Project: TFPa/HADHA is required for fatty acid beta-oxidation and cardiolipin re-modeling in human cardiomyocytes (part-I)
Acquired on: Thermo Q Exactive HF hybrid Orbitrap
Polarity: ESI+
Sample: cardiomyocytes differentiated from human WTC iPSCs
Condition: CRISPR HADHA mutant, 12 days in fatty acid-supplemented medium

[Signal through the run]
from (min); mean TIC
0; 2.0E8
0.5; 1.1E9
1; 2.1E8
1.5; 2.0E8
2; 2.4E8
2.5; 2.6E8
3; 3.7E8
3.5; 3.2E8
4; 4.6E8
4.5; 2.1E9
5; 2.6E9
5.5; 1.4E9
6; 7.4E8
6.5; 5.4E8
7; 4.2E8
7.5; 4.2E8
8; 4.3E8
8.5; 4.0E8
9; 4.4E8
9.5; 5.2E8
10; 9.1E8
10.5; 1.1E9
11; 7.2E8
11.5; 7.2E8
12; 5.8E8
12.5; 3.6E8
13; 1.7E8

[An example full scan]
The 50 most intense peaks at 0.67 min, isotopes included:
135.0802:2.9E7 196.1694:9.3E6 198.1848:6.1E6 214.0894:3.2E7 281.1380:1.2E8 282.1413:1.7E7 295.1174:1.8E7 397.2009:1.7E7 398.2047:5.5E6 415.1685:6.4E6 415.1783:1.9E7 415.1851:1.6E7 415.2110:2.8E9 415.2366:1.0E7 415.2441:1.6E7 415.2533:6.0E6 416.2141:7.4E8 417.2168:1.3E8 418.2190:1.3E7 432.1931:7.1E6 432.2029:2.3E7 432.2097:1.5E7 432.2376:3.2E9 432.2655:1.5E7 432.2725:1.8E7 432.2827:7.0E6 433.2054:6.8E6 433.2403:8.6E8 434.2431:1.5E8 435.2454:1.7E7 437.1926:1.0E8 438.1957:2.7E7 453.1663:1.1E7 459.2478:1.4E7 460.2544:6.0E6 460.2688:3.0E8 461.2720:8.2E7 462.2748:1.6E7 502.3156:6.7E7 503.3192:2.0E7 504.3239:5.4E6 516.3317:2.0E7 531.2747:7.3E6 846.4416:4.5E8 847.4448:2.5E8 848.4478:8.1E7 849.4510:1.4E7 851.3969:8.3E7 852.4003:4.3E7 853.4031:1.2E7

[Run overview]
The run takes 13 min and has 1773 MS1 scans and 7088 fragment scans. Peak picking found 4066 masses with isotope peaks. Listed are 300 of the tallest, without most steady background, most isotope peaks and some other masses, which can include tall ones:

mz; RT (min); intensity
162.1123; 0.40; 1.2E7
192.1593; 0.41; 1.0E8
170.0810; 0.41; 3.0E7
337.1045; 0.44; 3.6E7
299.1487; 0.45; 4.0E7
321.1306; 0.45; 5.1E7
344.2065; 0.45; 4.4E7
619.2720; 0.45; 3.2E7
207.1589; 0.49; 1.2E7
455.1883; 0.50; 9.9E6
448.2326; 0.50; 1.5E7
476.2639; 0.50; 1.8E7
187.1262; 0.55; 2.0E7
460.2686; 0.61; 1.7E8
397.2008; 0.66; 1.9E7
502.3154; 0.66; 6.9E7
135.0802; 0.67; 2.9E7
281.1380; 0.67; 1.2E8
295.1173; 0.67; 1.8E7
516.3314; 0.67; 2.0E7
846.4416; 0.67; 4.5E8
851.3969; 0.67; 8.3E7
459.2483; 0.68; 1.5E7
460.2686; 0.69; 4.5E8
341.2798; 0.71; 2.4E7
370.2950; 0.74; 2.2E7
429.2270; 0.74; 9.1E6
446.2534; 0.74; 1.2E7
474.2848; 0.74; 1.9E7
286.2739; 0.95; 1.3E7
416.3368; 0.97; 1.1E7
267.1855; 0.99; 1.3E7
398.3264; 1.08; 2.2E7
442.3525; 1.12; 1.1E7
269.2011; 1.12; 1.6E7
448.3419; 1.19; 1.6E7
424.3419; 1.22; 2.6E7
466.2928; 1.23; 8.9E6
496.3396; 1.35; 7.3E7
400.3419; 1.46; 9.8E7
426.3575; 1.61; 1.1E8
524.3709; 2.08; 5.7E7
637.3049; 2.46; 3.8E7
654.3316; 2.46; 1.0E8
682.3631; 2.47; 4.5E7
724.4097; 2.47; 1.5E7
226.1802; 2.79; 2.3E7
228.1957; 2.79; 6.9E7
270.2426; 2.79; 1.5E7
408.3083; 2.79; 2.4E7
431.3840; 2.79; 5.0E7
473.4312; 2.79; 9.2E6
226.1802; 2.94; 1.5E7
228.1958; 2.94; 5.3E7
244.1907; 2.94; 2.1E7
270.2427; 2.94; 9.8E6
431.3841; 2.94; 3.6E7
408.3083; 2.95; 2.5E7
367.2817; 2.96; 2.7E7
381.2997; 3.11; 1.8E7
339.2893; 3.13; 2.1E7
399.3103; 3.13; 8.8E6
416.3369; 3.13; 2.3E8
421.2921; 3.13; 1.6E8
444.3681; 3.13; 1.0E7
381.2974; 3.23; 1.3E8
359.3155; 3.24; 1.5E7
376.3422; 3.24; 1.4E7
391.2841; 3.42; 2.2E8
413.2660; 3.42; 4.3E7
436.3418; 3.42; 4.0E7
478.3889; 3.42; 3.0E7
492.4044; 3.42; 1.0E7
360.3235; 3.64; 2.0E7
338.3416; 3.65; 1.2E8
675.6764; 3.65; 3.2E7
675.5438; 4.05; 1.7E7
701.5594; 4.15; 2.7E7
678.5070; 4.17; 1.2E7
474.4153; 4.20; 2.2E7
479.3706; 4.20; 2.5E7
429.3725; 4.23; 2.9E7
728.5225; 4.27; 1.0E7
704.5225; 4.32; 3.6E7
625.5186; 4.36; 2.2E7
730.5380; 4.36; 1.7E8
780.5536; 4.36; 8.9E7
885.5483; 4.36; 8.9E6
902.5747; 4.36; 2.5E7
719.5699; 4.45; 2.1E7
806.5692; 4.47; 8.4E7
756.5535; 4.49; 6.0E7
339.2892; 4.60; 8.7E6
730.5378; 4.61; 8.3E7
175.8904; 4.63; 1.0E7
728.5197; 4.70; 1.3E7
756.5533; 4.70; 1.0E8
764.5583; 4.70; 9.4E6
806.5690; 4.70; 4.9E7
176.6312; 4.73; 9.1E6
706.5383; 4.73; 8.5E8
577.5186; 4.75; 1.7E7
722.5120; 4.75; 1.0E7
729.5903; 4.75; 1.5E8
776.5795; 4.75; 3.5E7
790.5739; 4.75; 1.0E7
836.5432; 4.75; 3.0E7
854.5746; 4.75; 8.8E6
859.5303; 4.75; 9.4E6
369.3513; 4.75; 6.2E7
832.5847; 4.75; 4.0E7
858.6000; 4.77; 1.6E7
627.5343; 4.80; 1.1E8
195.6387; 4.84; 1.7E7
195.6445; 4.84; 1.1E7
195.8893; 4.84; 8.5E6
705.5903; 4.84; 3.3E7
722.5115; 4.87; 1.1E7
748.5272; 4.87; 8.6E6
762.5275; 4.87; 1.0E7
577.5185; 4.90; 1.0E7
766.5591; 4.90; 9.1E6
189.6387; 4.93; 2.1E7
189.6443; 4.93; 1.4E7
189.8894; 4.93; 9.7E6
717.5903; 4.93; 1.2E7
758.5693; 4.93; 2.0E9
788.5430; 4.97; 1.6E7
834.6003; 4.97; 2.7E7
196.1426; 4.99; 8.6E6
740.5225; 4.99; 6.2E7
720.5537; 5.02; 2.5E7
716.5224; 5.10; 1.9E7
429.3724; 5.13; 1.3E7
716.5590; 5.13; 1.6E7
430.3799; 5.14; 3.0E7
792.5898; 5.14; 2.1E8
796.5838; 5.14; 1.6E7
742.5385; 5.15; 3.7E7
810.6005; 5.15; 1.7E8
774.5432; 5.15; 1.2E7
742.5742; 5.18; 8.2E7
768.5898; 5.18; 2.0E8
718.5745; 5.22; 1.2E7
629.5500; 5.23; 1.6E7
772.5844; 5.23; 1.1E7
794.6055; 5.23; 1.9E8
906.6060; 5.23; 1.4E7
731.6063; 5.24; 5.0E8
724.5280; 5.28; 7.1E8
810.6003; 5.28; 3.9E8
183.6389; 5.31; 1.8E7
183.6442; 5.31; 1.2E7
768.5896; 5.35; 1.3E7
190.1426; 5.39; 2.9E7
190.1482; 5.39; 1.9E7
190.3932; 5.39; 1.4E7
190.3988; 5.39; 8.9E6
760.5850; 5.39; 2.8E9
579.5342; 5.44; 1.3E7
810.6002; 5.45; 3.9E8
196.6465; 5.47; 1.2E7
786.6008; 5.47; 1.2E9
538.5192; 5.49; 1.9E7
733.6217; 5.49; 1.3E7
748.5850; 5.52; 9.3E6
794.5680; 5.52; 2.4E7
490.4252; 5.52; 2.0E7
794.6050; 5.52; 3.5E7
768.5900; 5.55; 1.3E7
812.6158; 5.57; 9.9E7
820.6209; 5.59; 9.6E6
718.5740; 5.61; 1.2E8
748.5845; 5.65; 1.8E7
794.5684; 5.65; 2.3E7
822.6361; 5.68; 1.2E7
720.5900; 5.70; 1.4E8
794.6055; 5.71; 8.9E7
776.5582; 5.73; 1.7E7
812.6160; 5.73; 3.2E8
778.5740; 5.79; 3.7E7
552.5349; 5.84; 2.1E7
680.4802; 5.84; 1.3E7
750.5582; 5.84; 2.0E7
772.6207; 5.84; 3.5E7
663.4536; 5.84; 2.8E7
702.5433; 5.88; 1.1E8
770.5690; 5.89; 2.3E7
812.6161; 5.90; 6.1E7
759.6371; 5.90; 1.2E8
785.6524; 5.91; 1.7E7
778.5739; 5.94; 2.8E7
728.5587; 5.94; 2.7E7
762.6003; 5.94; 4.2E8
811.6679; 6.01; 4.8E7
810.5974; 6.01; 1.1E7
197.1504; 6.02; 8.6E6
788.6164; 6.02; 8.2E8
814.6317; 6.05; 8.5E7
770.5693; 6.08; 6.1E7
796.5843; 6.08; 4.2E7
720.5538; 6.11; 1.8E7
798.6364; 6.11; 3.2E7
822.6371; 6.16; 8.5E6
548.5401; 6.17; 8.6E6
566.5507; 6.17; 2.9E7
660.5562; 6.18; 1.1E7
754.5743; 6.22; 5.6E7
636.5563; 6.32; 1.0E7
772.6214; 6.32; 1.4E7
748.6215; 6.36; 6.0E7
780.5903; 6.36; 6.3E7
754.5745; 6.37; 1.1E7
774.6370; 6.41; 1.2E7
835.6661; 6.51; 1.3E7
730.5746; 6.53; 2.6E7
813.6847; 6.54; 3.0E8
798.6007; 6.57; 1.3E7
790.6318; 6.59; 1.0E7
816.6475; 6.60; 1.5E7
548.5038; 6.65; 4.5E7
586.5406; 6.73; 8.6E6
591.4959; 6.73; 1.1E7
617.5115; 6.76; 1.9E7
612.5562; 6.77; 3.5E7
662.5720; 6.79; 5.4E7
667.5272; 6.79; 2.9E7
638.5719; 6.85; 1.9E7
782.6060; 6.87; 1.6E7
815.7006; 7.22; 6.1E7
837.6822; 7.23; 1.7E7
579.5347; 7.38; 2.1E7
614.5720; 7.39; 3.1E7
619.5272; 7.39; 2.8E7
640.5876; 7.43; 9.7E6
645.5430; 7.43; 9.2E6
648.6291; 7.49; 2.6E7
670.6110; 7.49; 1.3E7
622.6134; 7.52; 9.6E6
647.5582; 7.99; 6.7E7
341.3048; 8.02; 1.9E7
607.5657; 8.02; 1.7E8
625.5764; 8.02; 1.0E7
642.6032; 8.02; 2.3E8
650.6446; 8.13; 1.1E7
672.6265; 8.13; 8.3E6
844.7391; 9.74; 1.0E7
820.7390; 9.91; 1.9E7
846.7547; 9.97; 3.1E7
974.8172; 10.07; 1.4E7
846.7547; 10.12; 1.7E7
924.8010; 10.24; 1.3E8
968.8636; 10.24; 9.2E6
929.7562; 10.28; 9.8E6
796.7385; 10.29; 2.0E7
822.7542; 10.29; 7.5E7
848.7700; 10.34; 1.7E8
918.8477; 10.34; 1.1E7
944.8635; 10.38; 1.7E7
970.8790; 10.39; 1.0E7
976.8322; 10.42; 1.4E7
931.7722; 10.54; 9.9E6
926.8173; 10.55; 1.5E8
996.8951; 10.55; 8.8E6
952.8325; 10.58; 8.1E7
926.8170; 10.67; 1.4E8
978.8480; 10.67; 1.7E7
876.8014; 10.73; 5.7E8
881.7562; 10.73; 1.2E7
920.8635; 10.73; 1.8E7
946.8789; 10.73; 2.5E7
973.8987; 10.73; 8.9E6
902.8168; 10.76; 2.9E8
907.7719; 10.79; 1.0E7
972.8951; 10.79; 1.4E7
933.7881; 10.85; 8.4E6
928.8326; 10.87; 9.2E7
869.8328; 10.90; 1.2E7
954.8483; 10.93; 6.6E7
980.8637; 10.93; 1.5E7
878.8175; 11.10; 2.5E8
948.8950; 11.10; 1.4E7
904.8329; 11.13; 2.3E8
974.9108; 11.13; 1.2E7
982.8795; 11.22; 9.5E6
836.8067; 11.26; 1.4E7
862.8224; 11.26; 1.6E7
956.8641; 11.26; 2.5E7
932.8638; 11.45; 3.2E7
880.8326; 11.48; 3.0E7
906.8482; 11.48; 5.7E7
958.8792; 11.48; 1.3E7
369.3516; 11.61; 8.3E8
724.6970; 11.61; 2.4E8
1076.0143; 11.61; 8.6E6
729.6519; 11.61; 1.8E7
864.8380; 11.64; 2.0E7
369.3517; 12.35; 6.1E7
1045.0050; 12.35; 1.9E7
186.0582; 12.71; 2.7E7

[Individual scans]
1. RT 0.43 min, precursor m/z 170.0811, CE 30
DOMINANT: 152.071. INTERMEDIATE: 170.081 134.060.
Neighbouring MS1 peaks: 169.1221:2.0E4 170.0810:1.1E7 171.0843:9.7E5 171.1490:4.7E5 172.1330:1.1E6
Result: pyridoxine, Cc1ncc(CO)c(CO)c1O; C8H11NO3, [M+H]+. No standard was run. Class: Pyridines and derivatives.
Fragment ions:
134.060 C8H8NO+ loss of 2 H2O
152.071 C8H10NO2+ loss of H2O
170.081 C8H12NO3+ (precursor)
Possible structures for C8H11NO3 [M+H]+ (probability):
pyridoxine, Cc1ncc(CO)c(CO)c1O: 0.91
something else: 0.09

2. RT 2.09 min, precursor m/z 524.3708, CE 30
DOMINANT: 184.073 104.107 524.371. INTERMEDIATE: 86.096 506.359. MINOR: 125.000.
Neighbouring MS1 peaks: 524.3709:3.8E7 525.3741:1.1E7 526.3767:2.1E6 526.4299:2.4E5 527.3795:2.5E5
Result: Lipid: LPC 18:0 (C26H54NO7P, [M+H]+).
Fragment ions:
86.096 C5H12N+
104.107 C5H14NO+
125.000 C2H6O4P+
184.073 C5H15NO4P+
506.359 C26H53NO6P+ loss of H2O
524.371 C26H55NO7P+ (precursor)

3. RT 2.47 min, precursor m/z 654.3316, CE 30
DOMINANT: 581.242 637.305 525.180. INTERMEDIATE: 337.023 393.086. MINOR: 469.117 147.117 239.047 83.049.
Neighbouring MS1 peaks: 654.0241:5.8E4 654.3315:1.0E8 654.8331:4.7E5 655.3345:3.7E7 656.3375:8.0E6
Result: [M+NH4]+ of C33H50O8P2; best candidate, uncertain: CC(C)(C)c1ccc(OP2(=O)OCC3(CO2)COP(=O)(Oc2ccc(C(C)(C)C)cc2C(C)(C)C)OC3)c(C(C)(C)C)c1. Class: Organic phosphoric acids and derivatives.
Fragment ions:
147.117 C11H15+
239.047 C11H12O4P+
337.023 C11H15O8P2+
393.086 C15H23O8P2+
469.117 C21H27O8P2+
525.180 C25H35O8P2+
581.242 C29H43O8P2+ loss of C4H11N
637.305 C33H51O8P2+ loss of NH3
Possible structures for C33H50O8P2 [M+NH4]+ (probability):
CC(C)(C)c1ccc(OP2(=O)OCC3(CO2)COP(=O)(Oc2ccc(C(C)(C)C)cc2C(C)(C)C)OC3)c(C(C)(C)C)c1: 0.66
something else: 0.34

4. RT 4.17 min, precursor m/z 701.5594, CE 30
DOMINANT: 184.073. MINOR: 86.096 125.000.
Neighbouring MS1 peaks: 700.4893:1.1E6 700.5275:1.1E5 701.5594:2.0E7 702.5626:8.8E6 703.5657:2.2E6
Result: Lipid SM 34:2;O2 (C39H77N2O6P, [M+H]+); chains and positions are not fixed.
Fragment ions:
86.096 C5H12N+
125.000 C2H6O4P+
184.073 C5H15NO4P+

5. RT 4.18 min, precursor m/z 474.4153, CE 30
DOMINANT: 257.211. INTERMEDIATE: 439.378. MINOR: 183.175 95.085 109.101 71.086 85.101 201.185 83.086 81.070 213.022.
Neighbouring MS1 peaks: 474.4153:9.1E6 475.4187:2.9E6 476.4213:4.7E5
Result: Fragments are those of a diacylglycerol. Mass fits DG 12:0_12:0, C27H52O5, as [M+NH4]+.
Fragment ions:
71.086 C5H11+
85.101 C6H13+
95.085 C7H11+
109.101 C8H13+
183.175 C12H23O+
257.211 C15H29O3+
439.378 C27H51O4+ loss of H2O + NH3

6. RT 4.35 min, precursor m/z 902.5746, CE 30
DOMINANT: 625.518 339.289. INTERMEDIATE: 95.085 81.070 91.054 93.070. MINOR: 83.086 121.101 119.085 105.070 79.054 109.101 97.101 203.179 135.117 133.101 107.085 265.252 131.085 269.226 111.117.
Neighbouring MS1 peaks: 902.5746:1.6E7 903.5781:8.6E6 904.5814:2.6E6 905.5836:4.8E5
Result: PI 38:5, C47H81O13P, [M+NH4]+; phosphatidylinositol by its class-specific fragments.
Fragment ions:
79.054 C6H7+
81.070 C6H9+
83.086 C6H11+
91.054 C7H7+
93.070 C7H9+
95.085 C7H11+
97.101 C7H13+
105.070 C8H9+
107.085 C8H11+
109.101 C8H13+
119.085 C9H11+
121.101 C9H13+
133.101 C10H13+
135.117 C10H15+
203.179 C15H23+
265.252 C18H33O+
339.289 C21H39O3+

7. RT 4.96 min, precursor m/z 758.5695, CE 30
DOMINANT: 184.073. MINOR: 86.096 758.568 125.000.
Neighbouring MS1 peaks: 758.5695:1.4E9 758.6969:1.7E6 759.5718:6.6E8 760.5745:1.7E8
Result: Lipid PC 34:2 (C42H80NO8P, [M+H]+); chains and positions are not fixed.
Fragment ions:
86.096 C5H12N+
125.000 C2H6O4P+
184.073 C5H15NO4P+
758.568 C42H81NO8P+ (precursor)

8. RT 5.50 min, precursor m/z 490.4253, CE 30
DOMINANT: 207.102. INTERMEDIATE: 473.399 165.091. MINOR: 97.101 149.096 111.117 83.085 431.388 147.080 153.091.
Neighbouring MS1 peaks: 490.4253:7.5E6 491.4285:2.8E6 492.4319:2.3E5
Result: [M+NH4]+ of C31H52O3. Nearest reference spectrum alpha-TOCHOPHERYL ACETATE, CC(=O)Oc1c(C)c(C)c2c(c1C)CCC(C)(CCCC(C)CCCC(C)CCCC(C)C)O2; the fit is partial, so an isomer is as likely. Branching and double-bond position are not determined by this spectrum. Belongs to Lipids and lipid-like molecules / Prenol lipids.
Fragment ions:
83.085 C6H11+
97.101 C7H13+
111.117 C8H15+
147.080 C10H11O+
149.096 C10H13O+
153.091 C9H13O2+
165.091 C10H13O2+
207.102 C12H15O3+
431.388 C29H51O2+ loss of C2H5NO

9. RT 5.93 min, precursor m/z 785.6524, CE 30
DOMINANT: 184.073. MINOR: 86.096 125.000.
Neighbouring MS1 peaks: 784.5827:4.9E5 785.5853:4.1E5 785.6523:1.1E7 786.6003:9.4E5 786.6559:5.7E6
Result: Lipid SM 40:2;O2 (C45H89N2O6P, [M+H]+); chains and positions are not fixed.
Fragment ions:
86.096 C5H12N+
125.000 C2H6O4P+
184.073 C5H15NO4P+

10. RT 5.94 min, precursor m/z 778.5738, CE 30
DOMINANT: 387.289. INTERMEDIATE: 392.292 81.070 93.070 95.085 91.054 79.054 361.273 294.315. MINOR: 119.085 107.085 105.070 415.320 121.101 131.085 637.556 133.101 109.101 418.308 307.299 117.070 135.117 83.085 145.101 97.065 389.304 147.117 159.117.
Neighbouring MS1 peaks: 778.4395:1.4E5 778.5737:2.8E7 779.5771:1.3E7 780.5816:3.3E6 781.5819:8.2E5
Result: Tentatively the lipid PE O-40:6 (C45H80NO7P, [M+H]+).
Fragment ions:
79.054 C6H7+
81.070 C6H9+
83.085 C6H11+
91.054 C7H7+
93.070 C7H9+
95.085 C7H11+
97.065 C6H9O+
105.070 C8H9+
107.085 C8H11+
109.101 C8H13+
117.070 C9H9+
119.085 C9H11+
121.101 C9H13+
131.085 C10H11+
133.101 C10H13+
135.117 C10H15+
145.101 C11H13+
294.315 C20H40N+
307.299 C21H39O+
361.273 C23H37O3+
387.289 C25H39O3+
392.292 C20H43NO4P+
415.320 C27H43O3+
418.308 C22H45NO4P+
637.556 C43H73O3+

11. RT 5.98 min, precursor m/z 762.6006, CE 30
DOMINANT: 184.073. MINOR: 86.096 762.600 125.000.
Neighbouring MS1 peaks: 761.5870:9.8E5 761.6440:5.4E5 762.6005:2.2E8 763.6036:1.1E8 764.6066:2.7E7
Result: Lipid PC 34:0 (C42H84NO8P, [M+H]+); chains and positions are not fixed.
Fragment ions:
86.096 C5H12N+
125.000 C2H6O4P+
184.073 C5H15NO4P+
762.600 C42H85NO8P+ (precursor)

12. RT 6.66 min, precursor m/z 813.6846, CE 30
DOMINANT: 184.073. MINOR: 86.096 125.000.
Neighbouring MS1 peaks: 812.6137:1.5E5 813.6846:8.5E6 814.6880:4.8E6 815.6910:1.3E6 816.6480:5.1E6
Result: Lipid SM 42:2;O2 (C47H93N2O6P, [M+H]+); chains and positions are not fixed.
Fragment ions:
86.096 C5H12N+
125.000 C2H6O4P+
184.073 C5H15NO4P+

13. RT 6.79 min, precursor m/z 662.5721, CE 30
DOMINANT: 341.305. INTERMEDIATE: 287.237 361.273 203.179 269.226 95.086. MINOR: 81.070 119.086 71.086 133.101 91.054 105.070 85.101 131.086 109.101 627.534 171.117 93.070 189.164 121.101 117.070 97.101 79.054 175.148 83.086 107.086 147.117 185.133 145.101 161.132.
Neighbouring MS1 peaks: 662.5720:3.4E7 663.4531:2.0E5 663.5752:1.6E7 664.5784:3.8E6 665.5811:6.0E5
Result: diacylglycerol; DG 18:0_20:4; C41H72O5; [M+NH4]+.
Fragment ions:
71.086 C5H11+
79.054 C6H7+
81.070 C6H9+
85.101 C6H13+
91.054 C7H7+
93.070 C7H9+
95.086 C7H11+
97.101 C7H13+
105.070 C8H9+
109.101 C8H13+
117.070 C9H9+
119.086 C9H11+
121.101 C9H13+
131.086 C10H11+
133.101 C10H13+
171.117 C13H15+
175.148 C13H19+
189.164 C14H21+
203.179 C15H23+
269.226 C20H29+
287.237 C20H31O+
341.305 C21H41O3+
361.273 C23H37O3+
627.534 C41H71O4+ loss of H2O + NH3

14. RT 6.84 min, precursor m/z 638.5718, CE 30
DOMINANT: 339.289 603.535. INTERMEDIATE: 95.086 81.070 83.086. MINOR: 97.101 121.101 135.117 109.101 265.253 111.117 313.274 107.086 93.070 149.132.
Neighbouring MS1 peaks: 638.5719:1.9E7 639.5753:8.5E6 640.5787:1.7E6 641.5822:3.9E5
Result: Level 3: DG 18:1_18:1 | C39H72O5 | [M+NH4]+.
Fragment ions:
81.070 C6H9+
83.086 C6H11+
95.086 C7H11+
97.101 C7H13+
109.101 C8H13+
121.101 C9H13+
135.117 C10H15+
265.253 C18H33O+
339.289 C21H39O3+
603.535 C39H71O4+ loss of H2O + NH3

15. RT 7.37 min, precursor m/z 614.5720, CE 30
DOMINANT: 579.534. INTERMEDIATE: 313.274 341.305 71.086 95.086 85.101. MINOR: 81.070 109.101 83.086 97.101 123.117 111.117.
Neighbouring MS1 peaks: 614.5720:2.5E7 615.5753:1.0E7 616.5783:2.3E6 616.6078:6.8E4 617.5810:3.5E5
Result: Lipid: DG 16:0_18:0 (C37H72O5, [M+NH4]+). Branching and the place of the chain on the backbone are not determined.
Fragment ions:
71.086 C5H11+
81.070 C6H9+
83.086 C6H11+
85.101 C6H13+
95.086 C7H11+
97.101 C7H13+
109.101 C8H13+
123.117 C9H15+
313.274 C19H37O3+
341.305 C21H41O3+
579.534 C37H71O4+ loss of H2O + NH3

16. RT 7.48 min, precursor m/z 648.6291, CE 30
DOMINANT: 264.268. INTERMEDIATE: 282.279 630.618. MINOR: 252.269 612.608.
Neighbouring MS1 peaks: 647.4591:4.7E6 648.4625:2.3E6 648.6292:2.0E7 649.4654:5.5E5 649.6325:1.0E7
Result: Fragments are those of a ceramide. Mass fits Cer 18:1;O2/24:1, C42H81NO3, as [M+H]+. Double-bond positions are not determined.
Fragment ions:
252.269 C17H34N+
264.268 C18H34N+
282.279 C18H36NO+
630.618 C42H80NO2+ loss of H2O

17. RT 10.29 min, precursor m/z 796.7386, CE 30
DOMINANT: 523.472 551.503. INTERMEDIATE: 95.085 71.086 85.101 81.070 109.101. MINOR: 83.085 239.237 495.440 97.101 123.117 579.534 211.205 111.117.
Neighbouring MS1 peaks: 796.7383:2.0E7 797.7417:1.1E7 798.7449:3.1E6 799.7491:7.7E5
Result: [M+NH4]+ of TG 46:0, C49H94O6 (rule-based lipid annotation).
Fragment ions:
71.086 C5H11+
81.070 C6H9+
83.085 C6H11+
85.101 C6H13+
95.085 C7H11+
97.101 C7H13+
109.101 C8H13+
123.117 C9H15+
211.205 C14H27O+
239.237 C16H31O+
495.440 C31H59O4+
523.472 C33H63O4+
551.503 C35H67O4+
579.534 C37H71O4+

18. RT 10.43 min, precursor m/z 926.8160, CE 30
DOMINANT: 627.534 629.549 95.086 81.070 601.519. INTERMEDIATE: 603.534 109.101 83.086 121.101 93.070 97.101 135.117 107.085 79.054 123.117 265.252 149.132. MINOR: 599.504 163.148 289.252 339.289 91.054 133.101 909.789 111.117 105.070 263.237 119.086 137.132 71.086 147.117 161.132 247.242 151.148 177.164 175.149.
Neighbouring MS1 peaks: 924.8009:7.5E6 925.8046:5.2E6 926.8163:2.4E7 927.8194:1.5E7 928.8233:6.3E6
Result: triacylglycerol; TG 56:5; C59H104O6; [M+NH4]+.
Fragment ions:
71.086 C5H11+
79.054 C6H7+
81.070 C6H9+
83.086 C6H11+
91.054 C7H7+
93.070 C7H9+
95.086 C7H11+
97.101 C7H13+
105.070 C8H9+
107.085 C8H11+
109.101 C8H13+
111.117 C8H15+
119.086 C9H11+
121.101 C9H13+
123.117 C9H15+
133.101 C10H13+
135.117 C10H15+
137.132 C10H17+
147.117 C11H15+
149.132 C11H17+
151.148 C11H19+
161.132 C12H17+
163.148 C12H19+
247.242 C18H31+
263.237 C18H31O+
265.252 C18H33O+
289.252 C20H33O+
339.289 C21H39O3+
599.504 C39H67O4+
601.519 C39H69O4+
603.534 C39H71O4+
627.534 C41H71O4+
629.549 C41H73O4+
909.789 C59H105O6+ loss of NH3

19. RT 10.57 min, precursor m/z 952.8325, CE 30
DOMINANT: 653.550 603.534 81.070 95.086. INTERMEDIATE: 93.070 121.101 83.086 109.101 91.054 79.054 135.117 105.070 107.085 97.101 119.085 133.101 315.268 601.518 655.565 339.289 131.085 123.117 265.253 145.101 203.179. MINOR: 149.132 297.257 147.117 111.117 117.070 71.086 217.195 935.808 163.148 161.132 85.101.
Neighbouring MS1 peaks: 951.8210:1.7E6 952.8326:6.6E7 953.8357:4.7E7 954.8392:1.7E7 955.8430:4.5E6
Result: [M+NH4]+ of TG 58:6, C61H106O6 (rule-based lipid annotation).
Fragment ions:
71.086 C5H11+
79.054 C6H7+
81.070 C6H9+
83.086 C6H11+
85.101 C6H13+
91.054 C7H7+
93.070 C7H9+
95.086 C7H11+
97.101 C7H13+
105.070 C8H9+
107.085 C8H11+
109.101 C8H13+
111.117 C8H15+
117.070 C9H9+
119.085 C9H11+
121.101 C9H13+
123.117 C9H15+
131.085 C10H11+
133.101 C10H13+
135.117 C10H15+
145.101 C11H13+
147.117 C11H15+
149.132 C11H17+
161.132 C12H17+
163.148 C12H19+
203.179 C15H23+
217.195 C16H25+
265.253 C18H33O+
297.257 C22H33+
315.268 C22H35O+
339.289 C21H39O3+
601.518 C39H69O4+
603.534 C39H71O4+
653.550 C43H73O4+
655.565 C43H75O4+
935.808 C61H107O6+ loss of NH3

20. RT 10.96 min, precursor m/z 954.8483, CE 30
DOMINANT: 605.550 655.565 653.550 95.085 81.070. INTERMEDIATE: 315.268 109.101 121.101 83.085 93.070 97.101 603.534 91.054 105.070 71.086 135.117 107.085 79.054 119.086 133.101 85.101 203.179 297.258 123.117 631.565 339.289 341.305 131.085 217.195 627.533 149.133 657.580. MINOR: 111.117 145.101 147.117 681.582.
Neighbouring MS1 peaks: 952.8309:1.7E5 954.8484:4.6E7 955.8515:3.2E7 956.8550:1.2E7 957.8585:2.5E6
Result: Level 3: TG 58:5 | C61H108O6 | [M+NH4]+.
Fragment ions:
71.086 C5H11+
79.054 C6H7+
81.070 C6H9+
83.085 C6H11+
85.101 C6H13+
91.054 C7H7+
93.070 C7H9+
95.085 C7H11+
97.101 C7H13+
105.070 C8H9+
107.085 C8H11+
109.101 C8H13+
111.117 C8H15+
119.086 C9H11+
121.101 C9H13+
123.117 C9H15+
131.085 C10H11+
133.101 C10H13+
135.117 C10H15+
145.101 C11H13+
147.117 C11H15+
149.133 C11H17+
203.179 C15H23+
217.195 C16H25+
297.258 C22H33+
315.268 C22H35O+
339.289 C21H39O3+
341.305 C21H41O3+
603.534 C39H71O4+
605.550 C39H73O4+
627.533 C41H71O4+
631.565 C41H75O4+
653.550 C43H73O4+
655.565 C43H75O4+
657.580 C43H77O4+
681.582 C45H77O4+

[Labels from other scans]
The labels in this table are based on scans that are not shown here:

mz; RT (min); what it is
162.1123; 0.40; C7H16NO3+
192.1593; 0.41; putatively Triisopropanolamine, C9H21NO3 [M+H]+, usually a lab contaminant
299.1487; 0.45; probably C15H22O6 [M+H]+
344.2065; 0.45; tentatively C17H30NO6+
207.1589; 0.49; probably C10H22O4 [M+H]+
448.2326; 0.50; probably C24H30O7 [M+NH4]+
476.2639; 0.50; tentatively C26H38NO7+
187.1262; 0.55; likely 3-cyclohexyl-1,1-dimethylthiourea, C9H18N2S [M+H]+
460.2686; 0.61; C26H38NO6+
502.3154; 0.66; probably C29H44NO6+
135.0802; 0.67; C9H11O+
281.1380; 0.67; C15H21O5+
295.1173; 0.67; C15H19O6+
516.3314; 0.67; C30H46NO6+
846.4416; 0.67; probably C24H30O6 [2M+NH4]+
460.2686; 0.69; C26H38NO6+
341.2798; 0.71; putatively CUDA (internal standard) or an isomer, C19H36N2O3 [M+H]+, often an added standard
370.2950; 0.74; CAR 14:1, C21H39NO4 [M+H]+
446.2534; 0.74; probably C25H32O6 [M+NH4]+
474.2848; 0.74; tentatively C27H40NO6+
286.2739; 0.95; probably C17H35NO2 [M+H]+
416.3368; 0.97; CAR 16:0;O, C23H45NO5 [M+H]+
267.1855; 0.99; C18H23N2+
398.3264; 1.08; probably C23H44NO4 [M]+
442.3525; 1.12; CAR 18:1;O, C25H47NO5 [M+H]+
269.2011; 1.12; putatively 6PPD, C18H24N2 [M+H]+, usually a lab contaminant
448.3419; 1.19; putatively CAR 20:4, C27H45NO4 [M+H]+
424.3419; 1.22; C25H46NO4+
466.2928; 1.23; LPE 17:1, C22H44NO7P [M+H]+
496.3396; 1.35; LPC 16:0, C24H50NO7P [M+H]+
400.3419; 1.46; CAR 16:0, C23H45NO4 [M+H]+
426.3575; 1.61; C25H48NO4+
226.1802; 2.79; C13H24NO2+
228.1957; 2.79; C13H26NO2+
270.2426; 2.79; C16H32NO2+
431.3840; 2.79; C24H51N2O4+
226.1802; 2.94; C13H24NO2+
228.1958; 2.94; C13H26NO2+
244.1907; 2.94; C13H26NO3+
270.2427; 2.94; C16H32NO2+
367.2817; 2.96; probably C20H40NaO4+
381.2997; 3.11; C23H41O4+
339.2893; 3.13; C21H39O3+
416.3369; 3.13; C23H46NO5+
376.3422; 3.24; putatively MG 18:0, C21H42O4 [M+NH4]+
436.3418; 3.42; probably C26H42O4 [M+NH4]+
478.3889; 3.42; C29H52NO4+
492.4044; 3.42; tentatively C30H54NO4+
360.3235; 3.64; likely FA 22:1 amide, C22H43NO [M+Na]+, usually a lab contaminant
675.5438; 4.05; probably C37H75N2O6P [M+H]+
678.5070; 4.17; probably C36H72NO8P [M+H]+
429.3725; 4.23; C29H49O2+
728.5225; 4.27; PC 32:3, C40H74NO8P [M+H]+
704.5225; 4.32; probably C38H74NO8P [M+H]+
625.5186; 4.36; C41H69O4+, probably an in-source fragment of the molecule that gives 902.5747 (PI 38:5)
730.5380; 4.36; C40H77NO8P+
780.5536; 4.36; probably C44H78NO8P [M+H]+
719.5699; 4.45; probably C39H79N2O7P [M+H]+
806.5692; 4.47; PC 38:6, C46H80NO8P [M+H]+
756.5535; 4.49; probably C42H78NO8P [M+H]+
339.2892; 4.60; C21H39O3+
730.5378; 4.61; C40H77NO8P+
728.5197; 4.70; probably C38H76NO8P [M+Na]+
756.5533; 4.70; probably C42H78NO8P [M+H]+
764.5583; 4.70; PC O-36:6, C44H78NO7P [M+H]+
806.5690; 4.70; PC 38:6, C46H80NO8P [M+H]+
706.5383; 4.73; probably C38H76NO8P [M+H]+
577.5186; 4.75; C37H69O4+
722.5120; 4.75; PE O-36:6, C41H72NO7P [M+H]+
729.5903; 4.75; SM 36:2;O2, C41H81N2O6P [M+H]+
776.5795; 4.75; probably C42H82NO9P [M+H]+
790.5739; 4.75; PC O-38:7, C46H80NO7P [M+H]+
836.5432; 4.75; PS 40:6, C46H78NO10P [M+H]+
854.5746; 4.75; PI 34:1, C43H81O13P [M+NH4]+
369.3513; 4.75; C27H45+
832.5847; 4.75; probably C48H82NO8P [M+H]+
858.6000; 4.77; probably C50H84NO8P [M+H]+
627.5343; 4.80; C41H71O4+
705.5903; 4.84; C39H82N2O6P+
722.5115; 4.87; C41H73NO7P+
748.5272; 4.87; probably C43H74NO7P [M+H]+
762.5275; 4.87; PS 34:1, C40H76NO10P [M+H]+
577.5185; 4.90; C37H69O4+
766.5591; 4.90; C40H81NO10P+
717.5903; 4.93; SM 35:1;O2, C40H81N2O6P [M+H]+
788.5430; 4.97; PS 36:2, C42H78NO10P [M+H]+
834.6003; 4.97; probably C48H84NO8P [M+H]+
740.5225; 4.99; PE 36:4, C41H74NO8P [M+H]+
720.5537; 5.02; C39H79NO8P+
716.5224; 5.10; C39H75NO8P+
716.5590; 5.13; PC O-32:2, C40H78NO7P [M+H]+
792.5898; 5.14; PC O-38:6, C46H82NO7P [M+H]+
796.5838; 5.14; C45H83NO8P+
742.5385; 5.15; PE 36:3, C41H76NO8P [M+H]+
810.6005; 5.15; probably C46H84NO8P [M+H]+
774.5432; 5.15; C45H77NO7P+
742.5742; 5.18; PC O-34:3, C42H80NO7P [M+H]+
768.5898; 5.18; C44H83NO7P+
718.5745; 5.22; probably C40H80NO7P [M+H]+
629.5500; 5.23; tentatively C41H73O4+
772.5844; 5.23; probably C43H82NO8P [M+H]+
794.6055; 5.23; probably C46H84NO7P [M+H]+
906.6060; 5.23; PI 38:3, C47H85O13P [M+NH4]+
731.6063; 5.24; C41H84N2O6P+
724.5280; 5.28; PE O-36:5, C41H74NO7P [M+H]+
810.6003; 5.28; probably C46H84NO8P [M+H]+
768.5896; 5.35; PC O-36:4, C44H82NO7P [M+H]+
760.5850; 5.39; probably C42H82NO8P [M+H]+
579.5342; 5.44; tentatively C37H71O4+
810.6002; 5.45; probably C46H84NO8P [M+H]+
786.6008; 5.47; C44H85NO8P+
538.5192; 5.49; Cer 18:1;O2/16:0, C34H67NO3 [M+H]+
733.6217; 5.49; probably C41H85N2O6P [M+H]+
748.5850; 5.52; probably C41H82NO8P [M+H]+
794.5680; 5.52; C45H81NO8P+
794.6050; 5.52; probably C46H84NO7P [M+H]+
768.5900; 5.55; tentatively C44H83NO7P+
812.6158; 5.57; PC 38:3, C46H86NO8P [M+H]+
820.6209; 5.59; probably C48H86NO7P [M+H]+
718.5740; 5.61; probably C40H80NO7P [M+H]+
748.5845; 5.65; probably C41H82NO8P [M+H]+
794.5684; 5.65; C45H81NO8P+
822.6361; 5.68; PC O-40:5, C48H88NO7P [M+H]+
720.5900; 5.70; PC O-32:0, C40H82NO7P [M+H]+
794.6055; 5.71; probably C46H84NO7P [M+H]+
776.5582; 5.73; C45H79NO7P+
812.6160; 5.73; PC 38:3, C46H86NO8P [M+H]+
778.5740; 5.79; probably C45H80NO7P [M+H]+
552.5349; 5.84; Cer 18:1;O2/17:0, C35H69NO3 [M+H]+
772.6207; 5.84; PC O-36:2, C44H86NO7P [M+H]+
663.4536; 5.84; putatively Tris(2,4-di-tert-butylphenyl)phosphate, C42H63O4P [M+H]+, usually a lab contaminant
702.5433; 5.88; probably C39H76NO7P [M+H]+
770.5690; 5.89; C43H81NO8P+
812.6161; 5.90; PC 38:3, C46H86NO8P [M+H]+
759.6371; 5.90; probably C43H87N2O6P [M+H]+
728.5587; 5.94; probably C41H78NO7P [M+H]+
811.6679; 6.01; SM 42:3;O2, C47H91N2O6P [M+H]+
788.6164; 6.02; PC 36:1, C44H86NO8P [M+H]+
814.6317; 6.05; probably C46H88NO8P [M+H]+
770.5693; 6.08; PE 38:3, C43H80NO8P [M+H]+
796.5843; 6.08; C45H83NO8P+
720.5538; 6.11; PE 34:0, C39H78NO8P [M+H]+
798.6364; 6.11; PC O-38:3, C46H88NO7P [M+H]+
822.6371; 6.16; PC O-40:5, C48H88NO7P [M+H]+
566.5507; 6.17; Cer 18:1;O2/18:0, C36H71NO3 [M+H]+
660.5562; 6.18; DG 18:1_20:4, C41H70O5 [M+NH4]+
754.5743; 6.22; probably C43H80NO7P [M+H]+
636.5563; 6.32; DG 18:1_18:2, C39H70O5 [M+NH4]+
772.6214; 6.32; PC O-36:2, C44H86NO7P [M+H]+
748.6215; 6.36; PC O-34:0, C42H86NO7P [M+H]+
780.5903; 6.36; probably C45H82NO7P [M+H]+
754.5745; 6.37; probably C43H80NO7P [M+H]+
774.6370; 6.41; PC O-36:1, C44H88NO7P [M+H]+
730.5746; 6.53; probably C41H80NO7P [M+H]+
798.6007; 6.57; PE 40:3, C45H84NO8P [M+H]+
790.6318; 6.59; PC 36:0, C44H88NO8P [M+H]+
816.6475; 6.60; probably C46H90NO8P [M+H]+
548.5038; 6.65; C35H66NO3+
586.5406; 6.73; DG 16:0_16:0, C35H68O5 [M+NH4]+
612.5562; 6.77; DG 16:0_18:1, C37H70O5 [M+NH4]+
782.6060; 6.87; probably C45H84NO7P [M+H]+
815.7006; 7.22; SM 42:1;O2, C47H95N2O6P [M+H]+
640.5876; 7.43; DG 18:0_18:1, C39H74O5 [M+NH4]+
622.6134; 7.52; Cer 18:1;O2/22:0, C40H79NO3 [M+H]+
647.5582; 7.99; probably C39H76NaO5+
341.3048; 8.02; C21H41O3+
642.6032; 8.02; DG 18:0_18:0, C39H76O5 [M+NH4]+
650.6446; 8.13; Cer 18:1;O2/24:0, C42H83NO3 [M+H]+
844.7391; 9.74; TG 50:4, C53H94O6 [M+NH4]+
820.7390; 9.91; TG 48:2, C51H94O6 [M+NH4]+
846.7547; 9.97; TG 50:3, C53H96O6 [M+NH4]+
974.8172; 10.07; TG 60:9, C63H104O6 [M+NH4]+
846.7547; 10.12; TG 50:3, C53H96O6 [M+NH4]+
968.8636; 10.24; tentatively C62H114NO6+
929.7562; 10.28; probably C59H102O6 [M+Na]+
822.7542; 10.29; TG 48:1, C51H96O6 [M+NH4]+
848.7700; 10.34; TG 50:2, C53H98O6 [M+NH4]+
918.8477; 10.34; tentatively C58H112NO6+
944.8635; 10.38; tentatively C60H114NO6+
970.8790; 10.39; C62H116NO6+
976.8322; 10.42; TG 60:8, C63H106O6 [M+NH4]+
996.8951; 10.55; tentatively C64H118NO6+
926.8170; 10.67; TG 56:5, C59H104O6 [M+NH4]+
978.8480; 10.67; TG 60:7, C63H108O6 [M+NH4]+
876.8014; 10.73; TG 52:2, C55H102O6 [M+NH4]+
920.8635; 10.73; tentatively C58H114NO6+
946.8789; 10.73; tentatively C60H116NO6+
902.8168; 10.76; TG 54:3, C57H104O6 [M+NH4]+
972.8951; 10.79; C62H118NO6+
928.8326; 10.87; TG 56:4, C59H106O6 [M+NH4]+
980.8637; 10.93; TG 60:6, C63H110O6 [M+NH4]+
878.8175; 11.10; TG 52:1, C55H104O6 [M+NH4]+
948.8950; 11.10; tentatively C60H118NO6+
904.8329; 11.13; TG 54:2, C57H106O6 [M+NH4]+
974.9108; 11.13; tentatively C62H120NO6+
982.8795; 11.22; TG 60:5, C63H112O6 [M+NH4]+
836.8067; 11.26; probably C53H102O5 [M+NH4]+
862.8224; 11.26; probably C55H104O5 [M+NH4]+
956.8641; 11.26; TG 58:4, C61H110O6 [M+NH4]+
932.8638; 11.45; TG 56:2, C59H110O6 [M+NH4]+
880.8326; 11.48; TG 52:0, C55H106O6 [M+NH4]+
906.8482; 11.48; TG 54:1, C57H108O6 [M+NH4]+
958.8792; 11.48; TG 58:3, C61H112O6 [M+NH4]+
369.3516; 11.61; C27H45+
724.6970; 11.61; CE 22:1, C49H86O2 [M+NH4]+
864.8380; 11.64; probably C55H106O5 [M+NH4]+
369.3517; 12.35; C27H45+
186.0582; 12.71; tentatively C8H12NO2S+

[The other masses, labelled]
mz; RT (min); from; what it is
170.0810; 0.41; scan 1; pyridoxine, C8H11NO3 [M+H]+
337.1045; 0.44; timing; probably [M+K]+ of the molecule that gives 299.1487 (C15H22O6)
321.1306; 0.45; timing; probably [M+Na]+ of the molecule that gives 299.1487 (C15H22O6)
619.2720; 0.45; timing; probably [2M+Na]+ of the molecule that gives 299.1487 (C15H22O6)
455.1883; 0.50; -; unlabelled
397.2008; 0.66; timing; probably [M+H-H2O]+ of the molecule that gives 846.4416 (C24H30O6)
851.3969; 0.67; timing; probably [2M+Na]+ of the molecule that gives 846.4416 (C24H30O6)
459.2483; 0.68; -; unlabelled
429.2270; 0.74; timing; probably [M+H]+ of the molecule that gives 446.2534 (C25H32O6)
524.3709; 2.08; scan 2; LPC 18:0, C26H54NO7P [M+H]+
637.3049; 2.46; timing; probably [M+H]+ of the molecule that gives 654.3316 (C33H50O8P2), usually a lab contaminant
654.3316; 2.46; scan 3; tentatively CC(C)(C)c1ccc(OP2(=O)OCC3(CO2)COP(=O)(Oc2ccc(C(C)(C)C)cc2C(C)(C)C)OC3)c(C(C)(C)C)c1, C33H50O8P2 [M+NH4]+, usually a lab contaminant
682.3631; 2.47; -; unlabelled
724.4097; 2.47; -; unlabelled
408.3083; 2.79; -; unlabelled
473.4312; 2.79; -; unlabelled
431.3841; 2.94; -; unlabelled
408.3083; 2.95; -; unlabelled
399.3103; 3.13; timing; probably [M+H]+ of the molecule that gives 416.3369 (C23H42O5)
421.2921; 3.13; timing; probably [M+Na]+ of the molecule that gives 416.3369 (C23H42O5)
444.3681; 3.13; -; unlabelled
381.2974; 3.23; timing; probably [M+Na]+ of the molecule that gives 376.3422 (putatively MG 18:0)
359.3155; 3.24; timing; probably [M+H]+ of the molecule that gives 376.3422 (putatively MG 18:0)
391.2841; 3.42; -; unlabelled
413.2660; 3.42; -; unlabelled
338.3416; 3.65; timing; probably [M+H]+ of the molecule that gives 360.3235 (likely FA 22:1 amide), usually a lab contaminant
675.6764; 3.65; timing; probably [2M+H]+ of the molecule that gives 360.3235 (likely FA 22:1 amide), usually a lab contaminant
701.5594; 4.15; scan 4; SM 34:2;O2, C39H77N2O6P [M+H]+
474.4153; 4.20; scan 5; DG 12:0_12:0, C27H52O5 [M+NH4]+
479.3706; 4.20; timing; probably [M+Na]+ of the molecule that gives 474.4153 (DG 12:0_12:0)
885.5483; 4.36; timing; probably [M+H]+ of the molecule that gives 902.5747 (PI 38:5)
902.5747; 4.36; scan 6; PI 38:5, C47H81O13P [M+NH4]+
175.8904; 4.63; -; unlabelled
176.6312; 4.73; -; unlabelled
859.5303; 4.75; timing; probably [M+Na]+ of the molecule that gives 854.5746 (PI 34:1)
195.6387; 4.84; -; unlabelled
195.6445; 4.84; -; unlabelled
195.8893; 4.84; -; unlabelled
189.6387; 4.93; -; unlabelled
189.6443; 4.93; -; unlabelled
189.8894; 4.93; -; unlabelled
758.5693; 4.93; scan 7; PC 34:2, C42H80NO8P [M+H]+
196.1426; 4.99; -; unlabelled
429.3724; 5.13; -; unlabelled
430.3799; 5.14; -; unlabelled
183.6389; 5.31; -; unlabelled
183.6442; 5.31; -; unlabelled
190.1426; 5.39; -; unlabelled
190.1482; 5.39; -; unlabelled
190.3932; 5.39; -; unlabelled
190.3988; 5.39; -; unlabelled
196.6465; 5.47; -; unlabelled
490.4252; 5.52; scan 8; tentatively alpha-TOCHOPHERYL ACETATE or an isomer, C31H52O3 [M+NH4]+
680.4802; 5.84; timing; probably [M+NH4]+ of the molecule that gives 663.4536 (putatively Tris(2,4-di-tert-butylphenyl)phosphate), usually a lab contaminant
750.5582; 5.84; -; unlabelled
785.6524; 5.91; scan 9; SM 40:2;O2, C45H89N2O6P [M+H]+
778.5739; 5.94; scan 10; tentatively PE O-40:6, C45H80NO7P [M+H]+
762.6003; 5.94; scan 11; PC 34:0, C42H84NO8P [M+H]+
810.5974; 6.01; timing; probably [M+Na]+ of the molecule that gives 788.6164 (PC 36:1)
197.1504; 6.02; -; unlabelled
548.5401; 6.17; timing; probably [M+H-H2O]+ of the molecule that gives 566.5507 (Cer 18:1;O2/18:0)
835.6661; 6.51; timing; probably [M+Na]+ of the molecule that gives 813.6847 (SM 42:2;O2)
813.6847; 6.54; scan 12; SM 42:2;O2, C47H93N2O6P [M+H]+
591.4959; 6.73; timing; probably [M+Na]+ of the molecule that gives 586.5406 (DG 16:0_16:0)
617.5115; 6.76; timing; probably [M+Na]+ of the molecule that gives 612.5562 (DG 16:0_18:1)
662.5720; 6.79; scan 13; DG 18:0_20:4, C41H72O5 [M+NH4]+
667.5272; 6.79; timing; probably [M+Na]+ of the molecule that gives 662.5720 (DG 18:0_20:4)
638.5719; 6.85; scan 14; DG 18:1_18:1, C39H72O5 [M+NH4]+
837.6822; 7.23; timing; probably [M+Na]+ of the molecule that gives 815.7006 (SM 42:1;O2)
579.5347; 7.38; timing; probably [M+H-H2O]+ of the molecule that gives 614.5720 (DG 16:0_18:0)
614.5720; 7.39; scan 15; DG 16:0_18:0, C37H72O5 [M+NH4]+
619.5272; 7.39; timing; probably [M+Na]+ of the molecule that gives 614.5720 (DG 16:0_18:0)
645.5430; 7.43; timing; probably [M+Na]+ of the molecule that gives 640.5876 (DG 18:0_18:1)
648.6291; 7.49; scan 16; Cer 18:1;O2/24:1, C42H81NO3 [M+H]+
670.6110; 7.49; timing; probably [M+Na]+ of the molecule that gives 648.6291 (Cer 18:1;O2/24:1)
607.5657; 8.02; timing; probably [M+H-H2O]+ of the molecule that gives 642.6032 (DG 18:0_18:0)
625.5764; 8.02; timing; probably [M+H]+ of the molecule that gives 642.6032 (DG 18:0_18:0)
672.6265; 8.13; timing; probably [M+Na]+ of the molecule that gives 650.6446 (Cer 18:1;O2/24:0)
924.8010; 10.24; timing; probably [M+NH4]+ of the molecule that gives 929.7562 (C59H102O6)
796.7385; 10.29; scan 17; TG 46:0, C49H94O6 [M+NH4]+
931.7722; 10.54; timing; probably [M+Na]+ of the molecule that gives 926.8173 (TG 56:5)
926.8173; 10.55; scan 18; TG 56:5, C59H104O6 [M+NH4]+
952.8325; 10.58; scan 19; TG 58:6, C61H106O6 [M+NH4]+
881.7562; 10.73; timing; probably [M+Na]+ of the molecule that gives 876.8014 (TG 52:2)
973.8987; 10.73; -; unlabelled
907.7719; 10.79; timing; probably [M+Na]+ of the molecule that gives 902.8168 (TG 54:3)
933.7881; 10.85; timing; probably [M+Na]+ of the molecule that gives 928.8326 (TG 56:4)
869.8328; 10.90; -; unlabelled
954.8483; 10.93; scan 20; TG 58:5, C61H108O6 [M+NH4]+
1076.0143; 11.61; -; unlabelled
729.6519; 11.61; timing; probably [M+Na]+ of the molecule that gives 724.6970 (CE 22:1)
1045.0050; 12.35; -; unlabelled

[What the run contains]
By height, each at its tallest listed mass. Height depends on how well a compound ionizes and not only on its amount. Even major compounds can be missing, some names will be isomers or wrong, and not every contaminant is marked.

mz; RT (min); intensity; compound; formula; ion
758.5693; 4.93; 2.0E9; PC 34:2; C42H80NO8P; [M+H]+
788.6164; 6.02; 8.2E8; PC 36:1; C44H86NO8P; [M+H]+
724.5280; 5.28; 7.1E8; PE O-36:5; C41H74NO7P; [M+H]+
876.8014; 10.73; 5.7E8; TG 52:2; C55H102O6; [M+NH4]+
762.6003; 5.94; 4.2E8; PC 34:0; C42H84NO8P; [M+H]+
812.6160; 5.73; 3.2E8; PC 38:3; C46H86NO8P; [M+H]+
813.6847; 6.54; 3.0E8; SM 42:2;O2; C47H93N2O6P; [M+H]+
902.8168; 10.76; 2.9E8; TG 54:3; C57H104O6; [M+NH4]+
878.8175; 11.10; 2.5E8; TG 52:1; C55H104O6; [M+NH4]+
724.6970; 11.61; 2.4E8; CE 22:1; C49H86O2; [M+NH4]+
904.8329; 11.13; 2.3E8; TG 54:2; C57H106O6; [M+NH4]+
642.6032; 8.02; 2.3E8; DG 18:0_18:0; C39H76O5; [M+NH4]+
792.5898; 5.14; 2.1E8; PC O-38:6; C46H82NO7P; [M+H]+
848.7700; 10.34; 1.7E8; TG 50:2; C53H98O6; [M+NH4]+
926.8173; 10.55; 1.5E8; TG 56:5; C59H104O6; [M+NH4]+
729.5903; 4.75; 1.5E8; SM 36:2;O2; C41H81N2O6P; [M+H]+
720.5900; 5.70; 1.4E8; PC O-32:0; C40H82NO7P; [M+H]+
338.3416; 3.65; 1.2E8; likely FA 22:1 amide, usually a lab contaminant; C22H43NO; probably [M+H]+
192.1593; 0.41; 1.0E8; putatively Triisopropanolamine, usually a lab contaminant; C9H21NO3; [M+H]+
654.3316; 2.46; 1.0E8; tentatively CC(C)(C)c1ccc(OP2(=O)OCC3(CO2)COP(=O)(Oc2ccc(C(C)(C)C)cc2C(C)(C)C)OC3)c(C(C)(C)C)c1, usually a lab contaminant; C33H50O8P2; [M+NH4]+
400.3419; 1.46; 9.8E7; CAR 16:0; C23H45NO4; [M+H]+
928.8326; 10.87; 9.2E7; TG 56:4; C59H106O6; [M+NH4]+
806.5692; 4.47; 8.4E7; PC 38:6; C46H80NO8P; [M+H]+
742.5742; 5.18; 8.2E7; PC O-34:3; C42H80NO7P; [M+H]+
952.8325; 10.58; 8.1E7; TG 58:6; C61H106O6; [M+NH4]+
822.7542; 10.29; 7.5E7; TG 48:1; C51H96O6; [M+NH4]+
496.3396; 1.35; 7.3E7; LPC 16:0; C24H50NO7P; [M+H]+
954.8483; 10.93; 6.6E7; TG 58:5; C61H108O6; [M+NH4]+
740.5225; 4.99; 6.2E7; PE 36:4; C41H74NO8P; [M+H]+
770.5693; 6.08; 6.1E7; PE 38:3; C43H80NO8P; [M+H]+
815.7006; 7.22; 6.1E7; SM 42:1;O2; C47H95N2O6P; [M+H]+
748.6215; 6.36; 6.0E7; PC O-34:0; C42H86NO7P; [M+H]+
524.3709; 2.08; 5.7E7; LPC 18:0; C26H54NO7P; [M+H]+
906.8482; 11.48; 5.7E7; TG 54:1; C57H108O6; [M+NH4]+
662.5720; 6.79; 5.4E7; DG 18:0_20:4; C41H72O5; [M+NH4]+
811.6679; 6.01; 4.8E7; SM 42:3;O2; C47H91N2O6P; [M+H]+
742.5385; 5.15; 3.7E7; PE 36:3; C41H76NO8P; [M+H]+
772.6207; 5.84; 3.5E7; PC O-36:2; C44H86NO7P; [M+H]+
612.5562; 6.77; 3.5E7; DG 16:0_18:1; C37H70O5; [M+NH4]+
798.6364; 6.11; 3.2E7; PC O-38:3; C46H88NO7P; [M+H]+
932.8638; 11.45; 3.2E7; TG 56:2; C59H110O6; [M+NH4]+
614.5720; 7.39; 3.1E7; DG 16:0_18:0; C37H72O5; [M+NH4]+
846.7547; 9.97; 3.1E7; TG 50:3; C53H96O6; [M+NH4]+
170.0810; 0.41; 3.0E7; pyridoxine; C8H11NO3; [M+H]+
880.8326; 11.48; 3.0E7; TG 52:0; C55H106O6; [M+NH4]+
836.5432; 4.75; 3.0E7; PS 40:6; C46H78NO10P; [M+H]+
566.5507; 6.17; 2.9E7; Cer 18:1;O2/18:0; C36H71NO3; [M+H]+
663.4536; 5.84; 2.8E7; putatively Tris(2,4-di-tert-butylphenyl)phosphate, usually a lab contaminant; C42H63O4P; [M+H]+
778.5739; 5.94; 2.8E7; tentatively PE O-40:6; C45H80NO7P; [M+H]+
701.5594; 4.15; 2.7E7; SM 34:2;O2; C39H77N2O6P; [M+H]+
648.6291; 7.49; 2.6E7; Cer 18:1;O2/24:1; C42H81NO3; [M+H]+
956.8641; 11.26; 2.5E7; TG 58:4; C61H110O6; [M+NH4]+
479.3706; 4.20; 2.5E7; DG 12:0_12:0; C27H52O5; probably [M+Na]+
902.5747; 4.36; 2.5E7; PI 38:5; C47H81O13P; [M+NH4]+
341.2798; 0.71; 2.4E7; putatively CUDA (internal standard) or an isomer, often an added standard; C19H36N2O3; [M+H]+
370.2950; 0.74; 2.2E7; CAR 14:1; C21H39NO4; [M+H]+
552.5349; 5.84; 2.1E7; Cer 18:1;O2/17:0; C35H69NO3; [M+H]+
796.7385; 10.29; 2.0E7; TG 46:0; C49H94O6; [M+NH4]+
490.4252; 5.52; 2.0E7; tentatively alpha-TOCHOPHERYL ACETATE or an isomer; C31H52O3; [M+NH4]+
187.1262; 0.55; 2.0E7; likely 3-cyclohexyl-1,1-dimethylthiourea; C9H18N2S; [M+H]+
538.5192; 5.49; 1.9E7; Cer 18:1;O2/16:0; C34H67NO3; [M+H]+
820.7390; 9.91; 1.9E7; TG 48:2; C51H94O6; [M+NH4]+
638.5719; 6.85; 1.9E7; DG 18:1_18:1; C39H72O5; [M+NH4]+
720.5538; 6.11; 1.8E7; PE 34:0; C39H78NO8P; [M+H]+
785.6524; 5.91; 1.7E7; SM 40:2;O2; C45H89N2O6P; [M+H]+
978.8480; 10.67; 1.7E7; TG 60:7; C63H108O6; [M+NH4]+
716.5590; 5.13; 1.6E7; PC O-32:2; C40H78NO7P; [M+H]+
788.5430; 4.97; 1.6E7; PS 36:2; C42H78NO10P; [M+H]+
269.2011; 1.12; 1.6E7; putatively 6PPD, usually a lab contaminant; C18H24N2; [M+H]+